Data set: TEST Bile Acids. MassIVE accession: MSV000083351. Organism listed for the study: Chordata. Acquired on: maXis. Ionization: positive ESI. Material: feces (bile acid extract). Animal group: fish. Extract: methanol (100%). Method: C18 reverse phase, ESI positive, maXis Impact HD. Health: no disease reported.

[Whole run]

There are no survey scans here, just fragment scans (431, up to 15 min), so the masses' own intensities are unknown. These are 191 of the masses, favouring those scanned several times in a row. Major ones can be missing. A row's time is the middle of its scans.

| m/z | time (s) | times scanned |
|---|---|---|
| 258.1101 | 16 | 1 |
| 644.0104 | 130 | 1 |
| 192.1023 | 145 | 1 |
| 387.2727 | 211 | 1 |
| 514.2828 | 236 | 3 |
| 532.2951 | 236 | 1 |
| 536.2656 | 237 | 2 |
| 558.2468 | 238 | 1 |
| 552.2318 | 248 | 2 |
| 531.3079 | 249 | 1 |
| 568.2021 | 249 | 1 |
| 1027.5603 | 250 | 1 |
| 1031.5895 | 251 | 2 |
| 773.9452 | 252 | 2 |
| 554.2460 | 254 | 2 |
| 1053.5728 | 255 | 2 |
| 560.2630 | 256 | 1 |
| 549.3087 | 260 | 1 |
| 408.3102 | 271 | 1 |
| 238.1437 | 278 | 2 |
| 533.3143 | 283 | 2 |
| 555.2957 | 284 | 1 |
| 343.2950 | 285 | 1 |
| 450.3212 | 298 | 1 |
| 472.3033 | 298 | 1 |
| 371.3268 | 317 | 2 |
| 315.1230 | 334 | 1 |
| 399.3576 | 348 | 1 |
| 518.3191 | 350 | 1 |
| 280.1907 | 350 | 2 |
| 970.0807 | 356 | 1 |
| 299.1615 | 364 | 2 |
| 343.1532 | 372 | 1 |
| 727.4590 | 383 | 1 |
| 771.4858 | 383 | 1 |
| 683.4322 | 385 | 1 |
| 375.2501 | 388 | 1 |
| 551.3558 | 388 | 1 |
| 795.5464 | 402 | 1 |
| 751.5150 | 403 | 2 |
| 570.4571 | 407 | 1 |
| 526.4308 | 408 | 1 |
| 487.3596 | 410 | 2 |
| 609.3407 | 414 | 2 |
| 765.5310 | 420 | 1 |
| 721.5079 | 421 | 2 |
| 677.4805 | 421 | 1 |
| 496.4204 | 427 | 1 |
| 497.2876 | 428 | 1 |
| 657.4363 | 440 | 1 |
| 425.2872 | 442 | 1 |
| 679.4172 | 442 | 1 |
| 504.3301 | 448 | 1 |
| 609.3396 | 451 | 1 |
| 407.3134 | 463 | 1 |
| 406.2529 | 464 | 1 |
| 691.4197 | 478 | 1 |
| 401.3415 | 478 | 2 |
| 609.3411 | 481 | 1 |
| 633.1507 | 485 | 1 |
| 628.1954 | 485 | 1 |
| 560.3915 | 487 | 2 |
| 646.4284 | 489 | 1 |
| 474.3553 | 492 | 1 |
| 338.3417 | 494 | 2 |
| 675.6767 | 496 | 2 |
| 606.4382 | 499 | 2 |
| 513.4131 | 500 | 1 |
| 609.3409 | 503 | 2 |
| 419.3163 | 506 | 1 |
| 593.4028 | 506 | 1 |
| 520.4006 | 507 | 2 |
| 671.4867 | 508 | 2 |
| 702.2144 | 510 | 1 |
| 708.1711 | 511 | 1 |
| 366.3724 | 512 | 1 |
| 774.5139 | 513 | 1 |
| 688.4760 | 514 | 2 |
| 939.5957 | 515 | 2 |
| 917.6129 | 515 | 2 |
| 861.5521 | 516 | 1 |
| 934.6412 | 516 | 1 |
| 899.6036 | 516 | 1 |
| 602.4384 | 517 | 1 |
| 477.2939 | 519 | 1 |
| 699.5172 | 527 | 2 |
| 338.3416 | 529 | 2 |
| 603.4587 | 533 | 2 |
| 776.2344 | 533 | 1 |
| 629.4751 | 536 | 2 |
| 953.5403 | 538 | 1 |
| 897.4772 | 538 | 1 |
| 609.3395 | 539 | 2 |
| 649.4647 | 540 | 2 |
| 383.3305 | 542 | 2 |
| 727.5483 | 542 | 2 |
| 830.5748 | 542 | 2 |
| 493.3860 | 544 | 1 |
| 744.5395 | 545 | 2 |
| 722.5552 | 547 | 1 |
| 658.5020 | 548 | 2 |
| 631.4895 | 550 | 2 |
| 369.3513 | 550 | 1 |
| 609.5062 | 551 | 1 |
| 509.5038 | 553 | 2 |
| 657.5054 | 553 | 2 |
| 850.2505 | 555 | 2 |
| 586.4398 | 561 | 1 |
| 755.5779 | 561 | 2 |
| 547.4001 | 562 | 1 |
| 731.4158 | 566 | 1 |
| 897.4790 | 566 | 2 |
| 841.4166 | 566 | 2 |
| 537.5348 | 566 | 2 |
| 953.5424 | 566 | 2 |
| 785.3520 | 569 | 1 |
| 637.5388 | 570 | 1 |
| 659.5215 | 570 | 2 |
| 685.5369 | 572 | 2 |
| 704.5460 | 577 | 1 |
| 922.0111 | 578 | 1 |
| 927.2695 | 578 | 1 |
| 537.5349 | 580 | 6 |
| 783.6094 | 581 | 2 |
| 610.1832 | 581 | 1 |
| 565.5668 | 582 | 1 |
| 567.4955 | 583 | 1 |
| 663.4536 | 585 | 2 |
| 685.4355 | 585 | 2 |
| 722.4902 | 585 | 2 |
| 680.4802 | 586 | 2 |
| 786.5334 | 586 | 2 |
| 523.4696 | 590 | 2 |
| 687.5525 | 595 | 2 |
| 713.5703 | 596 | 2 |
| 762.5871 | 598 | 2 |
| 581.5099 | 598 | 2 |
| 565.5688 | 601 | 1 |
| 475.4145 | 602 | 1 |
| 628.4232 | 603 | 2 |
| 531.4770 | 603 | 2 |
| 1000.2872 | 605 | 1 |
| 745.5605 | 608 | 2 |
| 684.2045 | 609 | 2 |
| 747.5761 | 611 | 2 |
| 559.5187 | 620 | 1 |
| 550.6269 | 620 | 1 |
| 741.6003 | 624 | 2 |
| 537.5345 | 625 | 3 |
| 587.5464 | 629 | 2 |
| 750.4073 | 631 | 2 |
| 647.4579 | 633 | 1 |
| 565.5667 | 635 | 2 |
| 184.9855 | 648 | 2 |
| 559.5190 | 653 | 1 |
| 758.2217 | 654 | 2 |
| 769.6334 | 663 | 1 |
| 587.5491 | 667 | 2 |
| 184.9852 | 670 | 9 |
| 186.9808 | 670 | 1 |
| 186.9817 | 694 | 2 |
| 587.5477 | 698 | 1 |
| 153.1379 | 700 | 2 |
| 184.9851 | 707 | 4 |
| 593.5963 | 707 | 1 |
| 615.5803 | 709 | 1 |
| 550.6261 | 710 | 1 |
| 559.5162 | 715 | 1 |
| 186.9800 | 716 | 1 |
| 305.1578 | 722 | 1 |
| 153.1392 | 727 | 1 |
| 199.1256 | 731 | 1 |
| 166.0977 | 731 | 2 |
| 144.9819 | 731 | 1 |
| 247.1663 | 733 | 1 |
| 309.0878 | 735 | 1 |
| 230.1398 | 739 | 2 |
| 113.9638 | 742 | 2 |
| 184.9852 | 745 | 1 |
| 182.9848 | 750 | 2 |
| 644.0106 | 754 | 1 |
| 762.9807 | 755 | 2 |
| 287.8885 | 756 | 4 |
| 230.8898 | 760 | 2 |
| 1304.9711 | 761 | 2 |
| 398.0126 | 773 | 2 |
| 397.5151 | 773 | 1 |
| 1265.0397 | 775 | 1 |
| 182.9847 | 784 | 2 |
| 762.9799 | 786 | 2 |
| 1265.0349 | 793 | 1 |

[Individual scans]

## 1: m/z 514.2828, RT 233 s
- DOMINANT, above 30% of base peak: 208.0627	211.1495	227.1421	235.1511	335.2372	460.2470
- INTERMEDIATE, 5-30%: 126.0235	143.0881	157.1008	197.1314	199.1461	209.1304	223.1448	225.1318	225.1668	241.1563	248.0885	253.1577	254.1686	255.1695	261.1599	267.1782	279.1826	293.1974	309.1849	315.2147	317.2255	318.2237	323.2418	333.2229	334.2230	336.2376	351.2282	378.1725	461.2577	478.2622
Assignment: Likely formula C26H43NO7S ([M+H]+, ion C26H44NO7S+). Confidence 0.82. Class: Steroids and steroid derivatives.
Peak assignments:
143.0881 C8H15S+
157.1008 C12H13+
197.1314 C15H17+
208.0627 C7H14NO4S+
225.1668 C14H25S+
227.1421 C16H19O+
235.1511 C15H23S+
253.1577 C18H21O+
267.1782 C16H27OS+
293.1974 C17H27NO3+•
315.2147 C21H31S+
317.2255 C24H29+
318.2237 C20H32NS+
323.2418 C16H35O6+
333.2229 C21H33OS+
334.2230 C16H32NO6+
335.2372 C24H31O+
460.2470 C23H40O7S+•
461.2577 C23H41O7S+ loss of C3H3N
478.2622 C26H40NO5S+ loss of 2 H2O
Possible structures for C26H43NO7S [M+H]+ (probability):
7-oxo-taurodeoxycholate, CC(CCC(=O)NCCS(=O)(=O)O)C1CCC2C3C(=O)CC4CC(O)CCC4(C)C3CC(O)C12C (0.45)
not listed (0.55)

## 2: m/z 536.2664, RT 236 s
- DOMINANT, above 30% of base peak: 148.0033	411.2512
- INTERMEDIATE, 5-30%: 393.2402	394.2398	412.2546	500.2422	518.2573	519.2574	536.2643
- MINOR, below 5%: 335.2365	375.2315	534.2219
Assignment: Elutes with scan 1, and the two masses fit one molecule, C26H43NO7S, as [M+H]+ there and [M+Na]+ here. Tentatively CC(CCC(=O)NCCS(=O)(=O)O)C1CCC2C3C(O)CC4CC(O)CCC4(C)C3CC(=O)C12C or a related isomer (C26H43NO7S, [M+Na]+). Confidence 0.61. Class: Steroids and steroid derivatives.
Peak assignments:
375.2315 C21H36NaO2S+
394.2398 C22H36NO3S+
411.2512 C24H36NaO4+
536.2643 precursor

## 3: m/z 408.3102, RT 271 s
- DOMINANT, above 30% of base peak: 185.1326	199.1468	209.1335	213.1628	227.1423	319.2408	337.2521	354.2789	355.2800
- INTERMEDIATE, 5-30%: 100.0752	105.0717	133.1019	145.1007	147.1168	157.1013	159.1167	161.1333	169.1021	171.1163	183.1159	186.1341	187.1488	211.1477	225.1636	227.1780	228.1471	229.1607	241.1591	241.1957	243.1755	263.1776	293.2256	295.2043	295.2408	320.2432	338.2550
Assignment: Likely formula C24H41NO4 ([M+H]+, ion C24H42NO4+). Confidence 0.90. Class: Steroids and steroid derivatives.
Peak assignments:
100.0752 C5H10NO+
133.1019 C10H13+
145.1007 C11H13+
147.1168 C11H15+
157.1013 C12H13+
159.1167 C12H15+
171.1163 C13H15+
183.1159 C14H15+
185.1326 C14H17+
187.1488 C14H19+
199.1468 C15H19+
211.1477 C16H19+
213.1628 C16H21+
293.2256 C22H29+
295.2043 C21H27O+
295.2408 C22H31+
319.2408 C24H31+
337.2521 C24H33O+
354.2789 C24H36NO+ loss of 3 H2O
Possible structures for C24H41NO4 [M+H]+ (probability):
CC(CCC(N)=O)C1CCC2C3C(O)CC4CC(O)CCC4(C)C3CC(O)C12C (0.45)
CC(CCC(=O)O)C1CCC2C3C(O)CC4CC(N)CCC4(C)C3CC(O)C12C (0.05)
not listed (0.50)

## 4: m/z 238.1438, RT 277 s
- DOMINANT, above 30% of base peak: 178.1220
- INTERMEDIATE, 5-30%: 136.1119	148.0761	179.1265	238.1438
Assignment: Likely formula C13H19NO3 ([M+H]+, ion C13H20NO3+). Confidence 0.85.
Peak assignments:
136.1119 C9H14N+
148.0761 C9H10NO+ loss of C4H10O2
178.1220 C11H16NO+ loss of C2H4O2
238.1438 precursor

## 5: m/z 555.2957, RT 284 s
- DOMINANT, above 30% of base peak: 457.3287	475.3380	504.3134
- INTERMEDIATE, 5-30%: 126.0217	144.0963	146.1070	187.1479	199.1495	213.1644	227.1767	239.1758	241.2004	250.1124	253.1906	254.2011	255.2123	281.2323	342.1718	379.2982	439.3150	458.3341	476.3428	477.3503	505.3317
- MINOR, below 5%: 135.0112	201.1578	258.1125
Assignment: Likely formula C27H48O8S ([M+Na]+, ion C27H48NaO8S+). Confidence 0.93. Class: Steroids and steroid derivatives. A better scan would help confirm this.
Peak assignments:
135.0112 C4H7O3S+
187.1479 C14H19+
213.1644 C16H21+
457.3287 C27H46NaO4+ loss of H2O4S
475.3380 C27H48NaO5+ loss of SO3

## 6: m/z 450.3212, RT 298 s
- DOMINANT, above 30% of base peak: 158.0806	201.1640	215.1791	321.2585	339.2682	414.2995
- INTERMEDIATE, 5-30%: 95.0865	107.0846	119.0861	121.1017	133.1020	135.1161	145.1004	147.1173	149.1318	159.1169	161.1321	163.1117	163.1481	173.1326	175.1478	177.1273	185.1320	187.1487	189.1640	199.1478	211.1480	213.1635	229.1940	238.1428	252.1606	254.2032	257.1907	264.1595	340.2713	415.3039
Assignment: [M+H]+ of Glycoursodeoxycholic acid (C26H43NO5); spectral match. CC(CCC(=O)NCC(=O)O)C1CCC2C3C(O)CC4CC(O)CCC4(C)C3CCC12C The spectrum does not separate it from glycodeoxycholic acid (CC(CCC(=O)NCC(=O)O)C1CCC2C3CCC4CC(O)CCC4(C)C3CC(O)C12C). Class: Lipids and lipid-like molecules > Steroids and steroid derivatives.
Peak assignments:
107.0846 C8H11+
119.0861 C9H11+
121.1017 C9H13+
135.1161 C10H15+
145.1004 C11H13+
147.1173 C11H15+
149.1318 C11H17+
158.0806 C7H12NO3+
159.1169 C12H15+
161.1321 C12H17+
163.1117 C11H15O+
173.1326 C13H17+
175.1478 C13H19+
177.1273 C12H17O+
185.1320 C14H17+
187.1487 C14H19+
189.1640 C14H21+
199.1478 C15H19+
201.1640 C15H21+
211.1480 C16H19+
213.1635 C16H21+
215.1791 C16H23+
238.1428 C13H20NO3+
264.1595 C15H22NO3+
339.2682 C24H35O+
414.2995 C26H40NO3+ loss of 2 H2O

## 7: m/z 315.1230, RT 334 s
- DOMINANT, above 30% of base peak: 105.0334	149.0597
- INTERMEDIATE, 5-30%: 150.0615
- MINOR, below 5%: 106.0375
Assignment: Likely Diethylene glycol dibenzoate, O=C(OCCOCCOC(=O)c1ccccc1)c1ccccc1 (C18H18O5, [M+H]+). Confidence 0.84.
Peak assignments:
105.0334 C7H5O+ benzoyl
149.0597 C9H9O2+
Possible structures for C18H18O5 [M+H]+ (probability):
Diethylene glycol dibenzoate, O=C(OCCOCCOC(=O)c1ccccc1)c1ccccc1 (0.84)
not listed (0.16)

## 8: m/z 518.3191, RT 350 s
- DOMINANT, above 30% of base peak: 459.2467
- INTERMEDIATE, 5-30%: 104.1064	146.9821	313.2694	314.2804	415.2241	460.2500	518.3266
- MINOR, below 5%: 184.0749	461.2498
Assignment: [M+Na]+ of LPC 16:0, C24H50NO7P. Confidence 0.96.
Peak assignments:
104.1064 C5H14NO+
146.9821 C2H5NaO4P+
184.0749 C12H10NO+
459.2467 C21H41NaO7P+ loss of C3H9N
518.3266 precursor

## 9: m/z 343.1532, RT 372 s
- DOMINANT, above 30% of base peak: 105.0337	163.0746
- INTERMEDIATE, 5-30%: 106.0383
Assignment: [M+H]+ of C20H22O5; best candidate, uncertain: Di(propylene glycol) dibenzoate, CC(COCC(C)OC(=O)c1ccccc1)OC(=O)c1ccccc1. Confidence 0.52. Class: Benzene and substituted derivatives.
Peak assignments:
105.0337 C7H5O+
163.0746 C10H11O2+
Possible structures for C20H22O5 [M+H]+ (probability):
Di(propylene glycol) dibenzoate, CC(COCC(C)OC(=O)c1ccccc1)OC(=O)c1ccccc1 (0.52)
3-(3-benzoyloxypropoxy)propyl benzoate, O=C(OCCCOCCCOC(=O)c1ccccc1)c1ccccc1 (0.12)
2-(2-benzoyloxypropoxy)propyl benzoate, CC(COC(=O)c1ccccc1)OCC(C)OC(=O)c1ccccc1 (0.11)
3-(2-benzoyloxypropoxy)propyl benzoate, CC(COCCCOC(=O)c1ccccc1)OC(=O)c1ccccc1 (0.09)
not listed (0.16)

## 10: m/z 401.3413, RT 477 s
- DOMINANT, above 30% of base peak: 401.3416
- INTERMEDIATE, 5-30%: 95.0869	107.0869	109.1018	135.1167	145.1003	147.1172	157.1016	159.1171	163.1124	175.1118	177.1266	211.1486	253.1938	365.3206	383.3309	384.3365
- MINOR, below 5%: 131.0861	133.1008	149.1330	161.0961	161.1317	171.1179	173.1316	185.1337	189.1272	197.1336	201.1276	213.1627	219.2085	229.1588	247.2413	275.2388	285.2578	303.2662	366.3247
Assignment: Likely formula C27H44O2 ([M+H]+, ion C27H45O2+). Confidence 0.94. Class: Steroids and steroid derivatives.
Peak assignments:
109.1018 C8H13+
131.0861 C10H11+
133.1008 C10H13+
135.1167 C10H15+
145.1003 C11H13+
147.1172 C11H15+
149.1330 C11H17+
157.1016 C12H13+
159.1171 C12H15+
161.0961 C11H13O+
161.1317 C12H17+
163.1124 C11H15O+
173.1316 C13H17+
175.1118 C12H15O+
177.1266 C12H17O+
189.1272 C13H17O+
201.1276 C14H17O+
211.1486 C16H19+
213.1627 C16H21+
229.1588 C16H21O+
247.2413 C18H31+
285.2578 C21H33+
365.3206 C27H41+ loss of 2 H2O
383.3309 C27H43O+ loss of H2O
401.3416 precursor

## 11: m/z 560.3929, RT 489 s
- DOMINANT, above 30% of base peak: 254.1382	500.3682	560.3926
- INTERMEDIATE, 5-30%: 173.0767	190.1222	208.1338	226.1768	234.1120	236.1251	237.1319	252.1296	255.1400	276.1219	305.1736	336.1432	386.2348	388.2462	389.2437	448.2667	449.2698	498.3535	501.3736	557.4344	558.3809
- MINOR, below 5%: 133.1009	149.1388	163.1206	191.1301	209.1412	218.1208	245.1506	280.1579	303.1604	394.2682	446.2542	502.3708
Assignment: Likely formula C31H55NO6 ([M+Na]+, ion C31H55NNaO6+). Confidence 0.82.
Peak assignments:
133.1009 C10H13+
190.1222 C12H16NO+
208.1338 C12H18NO2+
226.1768 C11H25NNaO2+
234.1120 C13H16NO3+
236.1251 C11H19NNaO3+
245.1506 C14H22NaO2+
254.1382 C13H20NO4+
276.1219 C15H18NO4+
305.1736 C18H25O4+
388.2462 C21H35NNaO4+
448.2667 C23H39NNaO6+
498.3535 C29H49NNaO4+ loss of C2H6O2
560.3926 precursor

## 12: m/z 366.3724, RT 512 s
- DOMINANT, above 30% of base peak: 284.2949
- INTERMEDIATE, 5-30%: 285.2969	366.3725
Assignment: [M+H]+ of C24H47NO; probably N-cyclohexyloctadecanamide, CCCCCCCCCCCCCCCCCC(=O)NC1CCCCC1 or a near isomer. Confidence 0.77. Class: Fatty Acyls.
Peak assignments:
284.2949 C18H38NO+ loss of C6H10
366.3725 precursor

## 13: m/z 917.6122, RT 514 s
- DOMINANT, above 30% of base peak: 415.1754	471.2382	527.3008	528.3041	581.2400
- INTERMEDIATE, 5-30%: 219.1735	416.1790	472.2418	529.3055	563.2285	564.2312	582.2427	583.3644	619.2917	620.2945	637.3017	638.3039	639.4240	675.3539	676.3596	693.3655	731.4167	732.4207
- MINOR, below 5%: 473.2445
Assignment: [M+H]+ of C56H84O10; best candidate, uncertain: CC(C)(C)c1cc(CCC(=O)OCC(CO)(COC(=O)CCc2cc(C(C)(C)C)c(O)c(C(C)(C)C)c2)COC(=O)CCc2cc(C(C)(C)C)c(O)c(C(C)(C)C)c2)cc(C(C)(C)C)c1O. A better scan would help confirm this. Confidence 0.60.
Peak assignments:
219.1735 C15H23O+
415.1754 C23H27O7+
471.2382 C27H35O7+
527.3008 C31H43O7+
563.2285 C32H35O9+
637.3017 C36H45O10+
639.4240 C39H59O7+
675.3539 C40H51O9+
731.4167 C44H59O9+
Possible structures for C56H84O10 [M+H]+ (probability):
CC(C)(C)c1cc(CCC(=O)OCC(CO)(COC(=O)CCc2cc(C(C)(C)C)c(O)c(C(C)(C)C)c2)COC(=O)CCc2cc(C(C)(C)C)c(O)c(C(C)(C)C)c2)cc(C(C)(C)C)c1O (0.60)
not listed (0.40)

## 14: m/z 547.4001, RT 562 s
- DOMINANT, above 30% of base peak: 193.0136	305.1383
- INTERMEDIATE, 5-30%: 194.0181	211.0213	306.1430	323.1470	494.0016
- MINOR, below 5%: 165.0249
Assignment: Likely formula C33H54O6 ([M+H]+, ion C33H55O6+). Confidence 0.96. Class: Benzene and substituted derivatives.
Peak assignments:
193.0136 C9H5O5+
305.1383 C17H21O5+
Possible structures for C33H54O6 [M+H]+ (probability):
Tris(2-ethylhexyl)trimellitate, CCCCC(CC)COC(=O)c1ccc(C(=O)OCC(CC)CCCC)c(C(=O)OCC(CC)CCCC)c1 (0.27)
trioctyl benzene-1,2,4-tricarboxylate, CCCCCCCCOC(=O)c1ccc(C(=O)OCCCCCCCC)c(C(=O)OCCCCCCCC)c1 (0.19)
tris(6-methylheptyl) benzene-1,2,4-tricarboxylate, CC(C)CCCCCOC(=O)c1ccc(C(=O)OCCCCCC(C)C)c(C(=O)OCCCCCC(C)C)c1 (0.05)
trioctan-2-yl benzene-1,2,4-tricarboxylate, CCCCCCC(C)OC(=O)c1ccc(C(=O)OC(C)CCCCCC)c(C(=O)OC(C)CCCCCC)c1 (0.04)
not listed (0.45)

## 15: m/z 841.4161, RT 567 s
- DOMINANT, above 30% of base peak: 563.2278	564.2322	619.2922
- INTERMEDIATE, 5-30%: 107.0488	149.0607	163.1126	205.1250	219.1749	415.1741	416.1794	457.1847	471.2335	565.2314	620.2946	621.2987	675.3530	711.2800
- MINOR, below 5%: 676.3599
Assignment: [M+H]+ of C49H60O12; best candidate, uncertain: CC(C)(C)c1cc(CCC(=O)OCC(COC(=O)CCc2ccc(O)cc2)(COC(=O)CCc2ccc(O)cc2)COC(=O)CCc2ccc(O)cc2)cc(C(C)(C)C)c1O.

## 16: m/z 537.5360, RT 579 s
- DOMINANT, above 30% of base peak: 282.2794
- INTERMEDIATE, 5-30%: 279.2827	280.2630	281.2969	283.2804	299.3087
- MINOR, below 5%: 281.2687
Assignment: Tentatively N-[2-(hexadecanoylamino)ethyl]hexadecanamide, CCCCCCCCCCCCCCCC(=O)NCCNC(=O)CCCCCCCCCCCCCCC or a related isomer (C34H68N2O2, [M+H]+). Confidence 0.66. Class: Fatty Acyls. A better scan would help confirm this.
Peak assignments:
280.2630 C18H34NO+
282.2794 C18H36NO+

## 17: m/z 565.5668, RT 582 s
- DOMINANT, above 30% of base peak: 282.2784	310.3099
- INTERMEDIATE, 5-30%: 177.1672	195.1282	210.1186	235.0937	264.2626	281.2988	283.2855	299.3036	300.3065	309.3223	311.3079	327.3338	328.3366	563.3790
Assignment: [M+H]+ of C36H72N2O2; probably N-[2-(hexadecanoylamino)ethyl]octadecanamide, CCCCCCCCCCCCCCCCCC(=O)NCCNC(=O)CCCCCCCCCCCCCCC or a near isomer. Confidence 0.74. Class: Fatty Acyls. A better scan would help confirm this.
Peak assignments:
282.2784 C18H36NO+
310.3099 C20H40NO+

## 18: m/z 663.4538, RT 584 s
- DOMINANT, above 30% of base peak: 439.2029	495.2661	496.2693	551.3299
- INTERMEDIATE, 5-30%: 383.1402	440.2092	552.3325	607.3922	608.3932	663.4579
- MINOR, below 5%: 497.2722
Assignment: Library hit: Tris(2,4-di-tert-butylphenyl)phosphate; C42H63O4P; [M+H]+; CC(C)(C)c1ccc(OP(=O)(Oc2ccc(C(C)(C)C)cc2C(C)(C)C)Oc2ccc(C(C)(C)C)cc2C(C)(C)C)c(C(C)(C)C)c1. Stereochemistry is not determined. Class: Organic phosphoric acids and derivatives.
Peak assignments:
383.1402 C22H24O4P+
439.2029 C26H32O4P+
495.2661 C30H40O4P+
607.3922 C38H56O4P+ loss of C4H8
663.4579 precursor

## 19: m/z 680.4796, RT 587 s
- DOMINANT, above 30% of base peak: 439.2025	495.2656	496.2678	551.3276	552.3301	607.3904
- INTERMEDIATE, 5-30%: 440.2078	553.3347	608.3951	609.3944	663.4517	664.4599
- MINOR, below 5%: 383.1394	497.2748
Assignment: Appears at about the same time as scan 18, and the two masses fit one molecule, C42H63O4P, as [M+H]+ there and [M+NH4]+ here. Likely Tris(2,4-di-tert-butylphenyl)phosphate, CC(C)(C)c1ccc(OP(=O)(Oc2ccc(C(C)(C)C)cc2C(C)(C)C)Oc2ccc(C(C)(C)C)cc2C(C)(C)C)c(C(C)(C)C)c1 (C42H63O4P, [M+NH4]+). Confidence 0.85. Class: Organic phosphoric acids and derivatives.
Peak assignments:
383.1394 C22H24O4P+
439.2025 C26H32O4P+
495.2656 C30H40O4P+
551.3276 C34H48O4P+
607.3904 C38H56O4P+ loss of C4H11N
663.4517 C42H64O4P+ loss of NH3
Possible structures for C42H63O4P [M+NH4]+ (probability):
Tris(2,4-di-tert-butylphenyl)phosphate, CC(C)(C)c1ccc(OP(=O)(Oc2ccc(C(C)(C)C)cc2C(C)(C)C)Oc2ccc(C(C)(C)C)cc2C(C)(C)C)c(C(C)(C)C)c1 (0.85)
not listed (0.15)

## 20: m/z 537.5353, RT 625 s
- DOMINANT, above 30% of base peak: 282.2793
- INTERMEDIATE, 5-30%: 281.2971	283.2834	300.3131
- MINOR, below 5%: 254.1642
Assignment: Tentatively N-[2-(hexadecanoylamino)ethyl]hexadecanamide, CCCCCCCCCCCCCCCC(=O)NCCNC(=O)CCCCCCCCCCCCCCC or a related isomer (C34H68N2O2, [M+H]+). Confidence 0.66. Class: Fatty Acyls. A better scan would help confirm this.
Peak assignments:
282.2793 C18H36NO+

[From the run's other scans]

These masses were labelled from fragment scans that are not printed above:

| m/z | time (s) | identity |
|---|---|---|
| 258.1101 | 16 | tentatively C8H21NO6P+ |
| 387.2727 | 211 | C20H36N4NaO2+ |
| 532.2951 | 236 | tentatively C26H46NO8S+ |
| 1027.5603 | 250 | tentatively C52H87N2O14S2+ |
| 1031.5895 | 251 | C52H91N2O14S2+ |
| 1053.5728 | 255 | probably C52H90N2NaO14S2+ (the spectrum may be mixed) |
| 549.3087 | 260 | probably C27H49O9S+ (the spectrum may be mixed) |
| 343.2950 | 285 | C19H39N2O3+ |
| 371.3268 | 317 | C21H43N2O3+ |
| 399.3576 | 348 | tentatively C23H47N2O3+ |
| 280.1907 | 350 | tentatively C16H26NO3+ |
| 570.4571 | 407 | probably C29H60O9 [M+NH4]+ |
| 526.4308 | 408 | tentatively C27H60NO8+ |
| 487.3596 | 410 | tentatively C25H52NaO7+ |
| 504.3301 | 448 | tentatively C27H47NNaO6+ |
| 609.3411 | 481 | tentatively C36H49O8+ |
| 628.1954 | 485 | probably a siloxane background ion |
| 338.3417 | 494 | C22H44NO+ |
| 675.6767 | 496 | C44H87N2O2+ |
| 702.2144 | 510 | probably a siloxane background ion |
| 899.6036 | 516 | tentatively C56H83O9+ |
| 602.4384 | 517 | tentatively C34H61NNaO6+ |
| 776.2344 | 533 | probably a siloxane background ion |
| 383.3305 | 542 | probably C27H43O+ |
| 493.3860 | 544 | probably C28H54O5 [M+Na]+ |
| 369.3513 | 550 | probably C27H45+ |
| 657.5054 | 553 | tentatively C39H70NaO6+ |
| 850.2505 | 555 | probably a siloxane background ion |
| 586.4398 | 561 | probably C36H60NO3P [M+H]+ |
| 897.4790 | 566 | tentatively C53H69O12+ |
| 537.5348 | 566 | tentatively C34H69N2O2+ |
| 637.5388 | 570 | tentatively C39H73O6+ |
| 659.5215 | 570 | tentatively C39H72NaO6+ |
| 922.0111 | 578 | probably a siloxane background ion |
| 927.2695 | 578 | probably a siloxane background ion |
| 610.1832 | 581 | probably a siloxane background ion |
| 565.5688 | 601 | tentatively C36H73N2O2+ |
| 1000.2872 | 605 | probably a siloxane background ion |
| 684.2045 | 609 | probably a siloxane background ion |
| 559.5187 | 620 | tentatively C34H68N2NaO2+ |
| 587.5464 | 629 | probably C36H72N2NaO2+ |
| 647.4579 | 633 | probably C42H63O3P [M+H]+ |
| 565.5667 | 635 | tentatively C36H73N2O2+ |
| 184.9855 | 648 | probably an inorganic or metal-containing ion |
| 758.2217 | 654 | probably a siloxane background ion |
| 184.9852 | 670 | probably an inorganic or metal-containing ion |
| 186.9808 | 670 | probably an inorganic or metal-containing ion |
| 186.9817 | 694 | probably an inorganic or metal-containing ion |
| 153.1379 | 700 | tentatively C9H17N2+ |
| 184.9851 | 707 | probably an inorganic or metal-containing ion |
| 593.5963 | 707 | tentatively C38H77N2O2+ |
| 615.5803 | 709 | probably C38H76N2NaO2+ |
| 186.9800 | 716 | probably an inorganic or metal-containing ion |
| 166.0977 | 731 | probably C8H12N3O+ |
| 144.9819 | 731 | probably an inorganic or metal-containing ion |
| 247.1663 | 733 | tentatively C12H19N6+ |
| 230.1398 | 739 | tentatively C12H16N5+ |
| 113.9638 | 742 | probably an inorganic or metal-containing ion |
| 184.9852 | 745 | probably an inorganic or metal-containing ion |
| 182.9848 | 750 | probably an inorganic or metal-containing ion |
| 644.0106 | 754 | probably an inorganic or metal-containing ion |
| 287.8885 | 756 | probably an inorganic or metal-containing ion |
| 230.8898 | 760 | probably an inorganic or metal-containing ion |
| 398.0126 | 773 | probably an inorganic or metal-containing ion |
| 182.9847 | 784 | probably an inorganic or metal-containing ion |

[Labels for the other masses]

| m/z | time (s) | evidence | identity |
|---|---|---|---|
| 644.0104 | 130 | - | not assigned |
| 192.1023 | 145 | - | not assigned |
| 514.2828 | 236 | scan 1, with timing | probably [M+H]+ of the molecule that gives 536.2656 (C26H43NO7S) |
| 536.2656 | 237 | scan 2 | tentatively CC(CCC(=O)NCCS(=O)(=O)O)C1CCC2C3C(O)CC4CC(O)CCC4(C)C3CC(=O)C12C or an isomer, C26H43NO7S [M+Na]+ |
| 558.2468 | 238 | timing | probably [M+2Na-H]+ of the molecule that gives 536.2656 (C26H43NO7S) |
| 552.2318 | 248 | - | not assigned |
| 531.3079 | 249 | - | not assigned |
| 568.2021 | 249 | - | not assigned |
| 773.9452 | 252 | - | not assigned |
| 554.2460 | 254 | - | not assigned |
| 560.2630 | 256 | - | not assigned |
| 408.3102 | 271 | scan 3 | probably C24H41NO4 [M+H]+ |
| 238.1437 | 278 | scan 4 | probably C13H19NO3 [M+H]+ |
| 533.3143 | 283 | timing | probably [M+H]+ of the molecule that gives 555.2957 (C27H48O8S) |
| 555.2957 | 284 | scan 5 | probably C27H48O8S [M+Na]+ |
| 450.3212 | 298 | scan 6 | putatively Glycoursodeoxycholic acid or an isomer, C26H43NO5 [M+H]+ |
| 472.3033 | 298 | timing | probably [M+Na]+ of the molecule that gives 450.3212 (putatively Glycoursodeoxycholic acid or an isomer) |
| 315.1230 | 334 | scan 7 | likely Diethylene glycol dibenzoate, C18H18O5 [M+H]+, usually a lab contaminant |
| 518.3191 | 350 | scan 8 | LPC 16:0, C24H50NO7P [M+Na]+ |
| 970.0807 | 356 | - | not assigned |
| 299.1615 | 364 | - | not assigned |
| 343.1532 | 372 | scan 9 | tentatively Di(propylene glycol) dibenzoate, C20H22O5 [M+H]+, usually a lab contaminant |
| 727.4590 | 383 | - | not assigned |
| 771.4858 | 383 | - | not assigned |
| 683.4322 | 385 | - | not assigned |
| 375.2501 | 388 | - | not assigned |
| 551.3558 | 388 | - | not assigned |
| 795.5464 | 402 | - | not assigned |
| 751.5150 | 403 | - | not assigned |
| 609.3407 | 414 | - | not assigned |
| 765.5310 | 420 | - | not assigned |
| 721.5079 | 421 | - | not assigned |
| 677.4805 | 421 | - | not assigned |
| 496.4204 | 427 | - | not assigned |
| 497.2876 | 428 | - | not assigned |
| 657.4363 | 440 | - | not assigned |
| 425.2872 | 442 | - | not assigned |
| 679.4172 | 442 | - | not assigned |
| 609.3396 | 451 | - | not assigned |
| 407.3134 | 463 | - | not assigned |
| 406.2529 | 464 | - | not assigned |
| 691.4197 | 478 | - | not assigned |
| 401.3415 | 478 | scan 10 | probably C27H44O2 [M+H]+ |
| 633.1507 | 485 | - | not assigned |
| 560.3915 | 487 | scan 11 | probably C31H55NO6 [M+Na]+ |
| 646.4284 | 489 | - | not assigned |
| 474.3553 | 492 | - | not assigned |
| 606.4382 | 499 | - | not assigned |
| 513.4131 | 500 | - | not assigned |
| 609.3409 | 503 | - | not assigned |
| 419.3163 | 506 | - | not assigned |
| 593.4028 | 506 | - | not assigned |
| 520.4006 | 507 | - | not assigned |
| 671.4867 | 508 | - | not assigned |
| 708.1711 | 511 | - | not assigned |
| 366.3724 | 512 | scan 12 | likely N-cyclohexyloctadecanamide or an isomer, C24H47NO [M+H]+, usually a lab contaminant |
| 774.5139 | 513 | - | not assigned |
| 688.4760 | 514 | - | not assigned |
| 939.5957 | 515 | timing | probably [M+Na]+ of the molecule that gives 917.6129 (C56H84O10), usually a lab contaminant |
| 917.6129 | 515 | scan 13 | tentatively CC(C)(C)c1cc(CCC(=O)OCC(CO)(COC(=O)CCc2cc(C(C)(C)C)c(O)c(C(C)(C)C)c2)COC(=O)CCc2cc(C(C)(C)C)c(O)c(C(C)(C)C)c2)cc(C(C)(C)C)c1O, C56H84O10 [M+H]+, usually a lab contaminant |
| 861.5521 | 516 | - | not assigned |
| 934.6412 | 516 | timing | probably [M+NH4]+ of the molecule that gives 917.6129 (C56H84O10), usually a lab contaminant |
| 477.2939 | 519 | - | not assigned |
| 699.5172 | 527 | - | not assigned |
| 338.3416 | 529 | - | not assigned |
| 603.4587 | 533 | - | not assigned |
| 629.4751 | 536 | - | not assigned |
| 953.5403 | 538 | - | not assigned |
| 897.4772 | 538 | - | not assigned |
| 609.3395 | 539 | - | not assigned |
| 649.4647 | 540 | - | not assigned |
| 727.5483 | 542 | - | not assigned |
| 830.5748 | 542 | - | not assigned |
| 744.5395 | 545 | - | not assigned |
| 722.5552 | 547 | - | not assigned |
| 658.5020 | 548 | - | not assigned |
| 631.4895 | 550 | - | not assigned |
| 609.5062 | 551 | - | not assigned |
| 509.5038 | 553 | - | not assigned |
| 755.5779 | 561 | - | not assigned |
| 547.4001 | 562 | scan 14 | probably C33H54O6 [M+H]+ |
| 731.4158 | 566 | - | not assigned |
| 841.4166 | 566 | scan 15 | tentatively CC(C)(C)c1cc(CCC(=O)OCC(COC(=O)CCc2ccc(O)cc2)(COC(=O)CCc2ccc(O)cc2)COC(=O)CCc2ccc(O)cc2)cc(C(C)(C)C)c1O, C49H60O12 [M+H]+, usually a lab contaminant |
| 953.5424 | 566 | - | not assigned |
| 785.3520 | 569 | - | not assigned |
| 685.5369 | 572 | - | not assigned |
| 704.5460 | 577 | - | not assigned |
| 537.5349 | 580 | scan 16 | tentatively N-[2-(hexadecanoylamino)ethyl]hexadecanamide or an isomer, C34H68N2O2 [M+H]+, usually a lab contaminant |
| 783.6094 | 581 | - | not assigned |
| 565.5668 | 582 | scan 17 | likely N-[2-(hexadecanoylamino)ethyl]octadecanamide or an isomer, C36H72N2O2 [M+H]+, usually a lab contaminant |
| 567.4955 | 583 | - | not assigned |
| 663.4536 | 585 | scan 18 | putatively Tris(2,4-di-tert-butylphenyl)phosphate, C42H63O4P [M+H]+, usually a lab contaminant |
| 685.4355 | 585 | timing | probably [M+Na]+ of the molecule that gives 663.4536 (putatively Tris(2,4-di-tert-butylphenyl)phosphate), usually a lab contaminant |
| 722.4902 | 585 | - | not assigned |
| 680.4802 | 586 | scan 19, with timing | probably [M+NH4]+ of the molecule that gives 663.4536 (putatively Tris(2,4-di-tert-butylphenyl)phosphate), usually a lab contaminant |
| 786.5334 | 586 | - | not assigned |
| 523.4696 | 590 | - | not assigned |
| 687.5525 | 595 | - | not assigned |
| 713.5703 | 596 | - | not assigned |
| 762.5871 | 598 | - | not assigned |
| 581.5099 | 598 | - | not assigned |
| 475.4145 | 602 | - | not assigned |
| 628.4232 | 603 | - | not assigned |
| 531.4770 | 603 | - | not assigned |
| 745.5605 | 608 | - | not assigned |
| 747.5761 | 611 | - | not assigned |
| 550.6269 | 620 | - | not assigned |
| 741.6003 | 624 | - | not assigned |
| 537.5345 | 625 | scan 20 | tentatively N-[2-(hexadecanoylamino)ethyl]hexadecanamide or an isomer, C34H68N2O2 [M+H]+, usually a lab contaminant |
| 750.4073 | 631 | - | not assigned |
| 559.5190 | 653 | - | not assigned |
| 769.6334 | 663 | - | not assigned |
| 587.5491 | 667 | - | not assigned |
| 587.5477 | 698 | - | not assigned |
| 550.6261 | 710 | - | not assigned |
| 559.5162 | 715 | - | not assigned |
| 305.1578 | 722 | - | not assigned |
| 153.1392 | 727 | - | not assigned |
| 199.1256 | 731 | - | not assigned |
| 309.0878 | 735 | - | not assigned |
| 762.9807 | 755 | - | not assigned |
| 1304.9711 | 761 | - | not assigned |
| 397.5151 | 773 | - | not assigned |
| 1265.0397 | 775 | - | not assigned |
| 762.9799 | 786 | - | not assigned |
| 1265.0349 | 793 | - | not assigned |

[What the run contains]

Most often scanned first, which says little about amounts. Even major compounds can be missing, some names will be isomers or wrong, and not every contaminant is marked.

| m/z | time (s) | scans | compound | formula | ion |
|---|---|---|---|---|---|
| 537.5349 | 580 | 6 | tentatively N-[2-(hexadecanoylamino)ethyl]hexadecanamide or an isomer, usually a lab contaminant | C34H68N2O2 | [M+H]+ |
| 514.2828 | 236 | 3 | tentatively CC(CCC(=O)NCCS(=O)(=O)O)C1CCC2C3C(O)CC4CC(O)CCC4(C)C3CC(=O)C12C or an isomer | C26H43NO7S | probably [M+H]+ |
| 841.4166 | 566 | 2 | tentatively CC(C)(C)c1cc(CCC(=O)OCC(COC(=O)CCc2ccc(O)cc2)(COC(=O)CCc2ccc(O)cc2)COC(=O)CCc2ccc(O)cc2)cc(C(C)(C)C)c1O, usually a lab contaminant | C49H60O12 | [M+H]+ |
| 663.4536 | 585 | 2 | putatively Tris(2,4-di-tert-butylphenyl)phosphate, usually a lab contaminant | C42H63O4P | [M+H]+ |
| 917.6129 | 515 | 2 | tentatively CC(C)(C)c1cc(CCC(=O)OCC(CO)(COC(=O)CCc2cc(C(C)(C)C)c(O)c(C(C)(C)C)c2)COC(=O)CCc2cc(C(C)(C)C)c(O)c(C(C)(C)C)c2)cc(C(C)(C)C)c1O, usually a lab contaminant | C56H84O10 | [M+H]+ |
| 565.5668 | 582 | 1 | likely N-[2-(hexadecanoylamino)ethyl]octadecanamide or an isomer, usually a lab contaminant | C36H72N2O2 | [M+H]+ |
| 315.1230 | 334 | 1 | likely Diethylene glycol dibenzoate, usually a lab contaminant | C18H18O5 | [M+H]+ |
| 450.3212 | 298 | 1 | putatively Glycoursodeoxycholic acid or an isomer | C26H43NO5 | [M+H]+ |
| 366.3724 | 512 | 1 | likely N-cyclohexyloctadecanamide or an isomer, usually a lab contaminant | C24H47NO | [M+H]+ |
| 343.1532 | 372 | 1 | tentatively Di(propylene glycol) dibenzoate, usually a lab contaminant | C20H22O5 | [M+H]+ |
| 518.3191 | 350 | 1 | LPC 16:0 | C24H50NO7P | [M+Na]+ |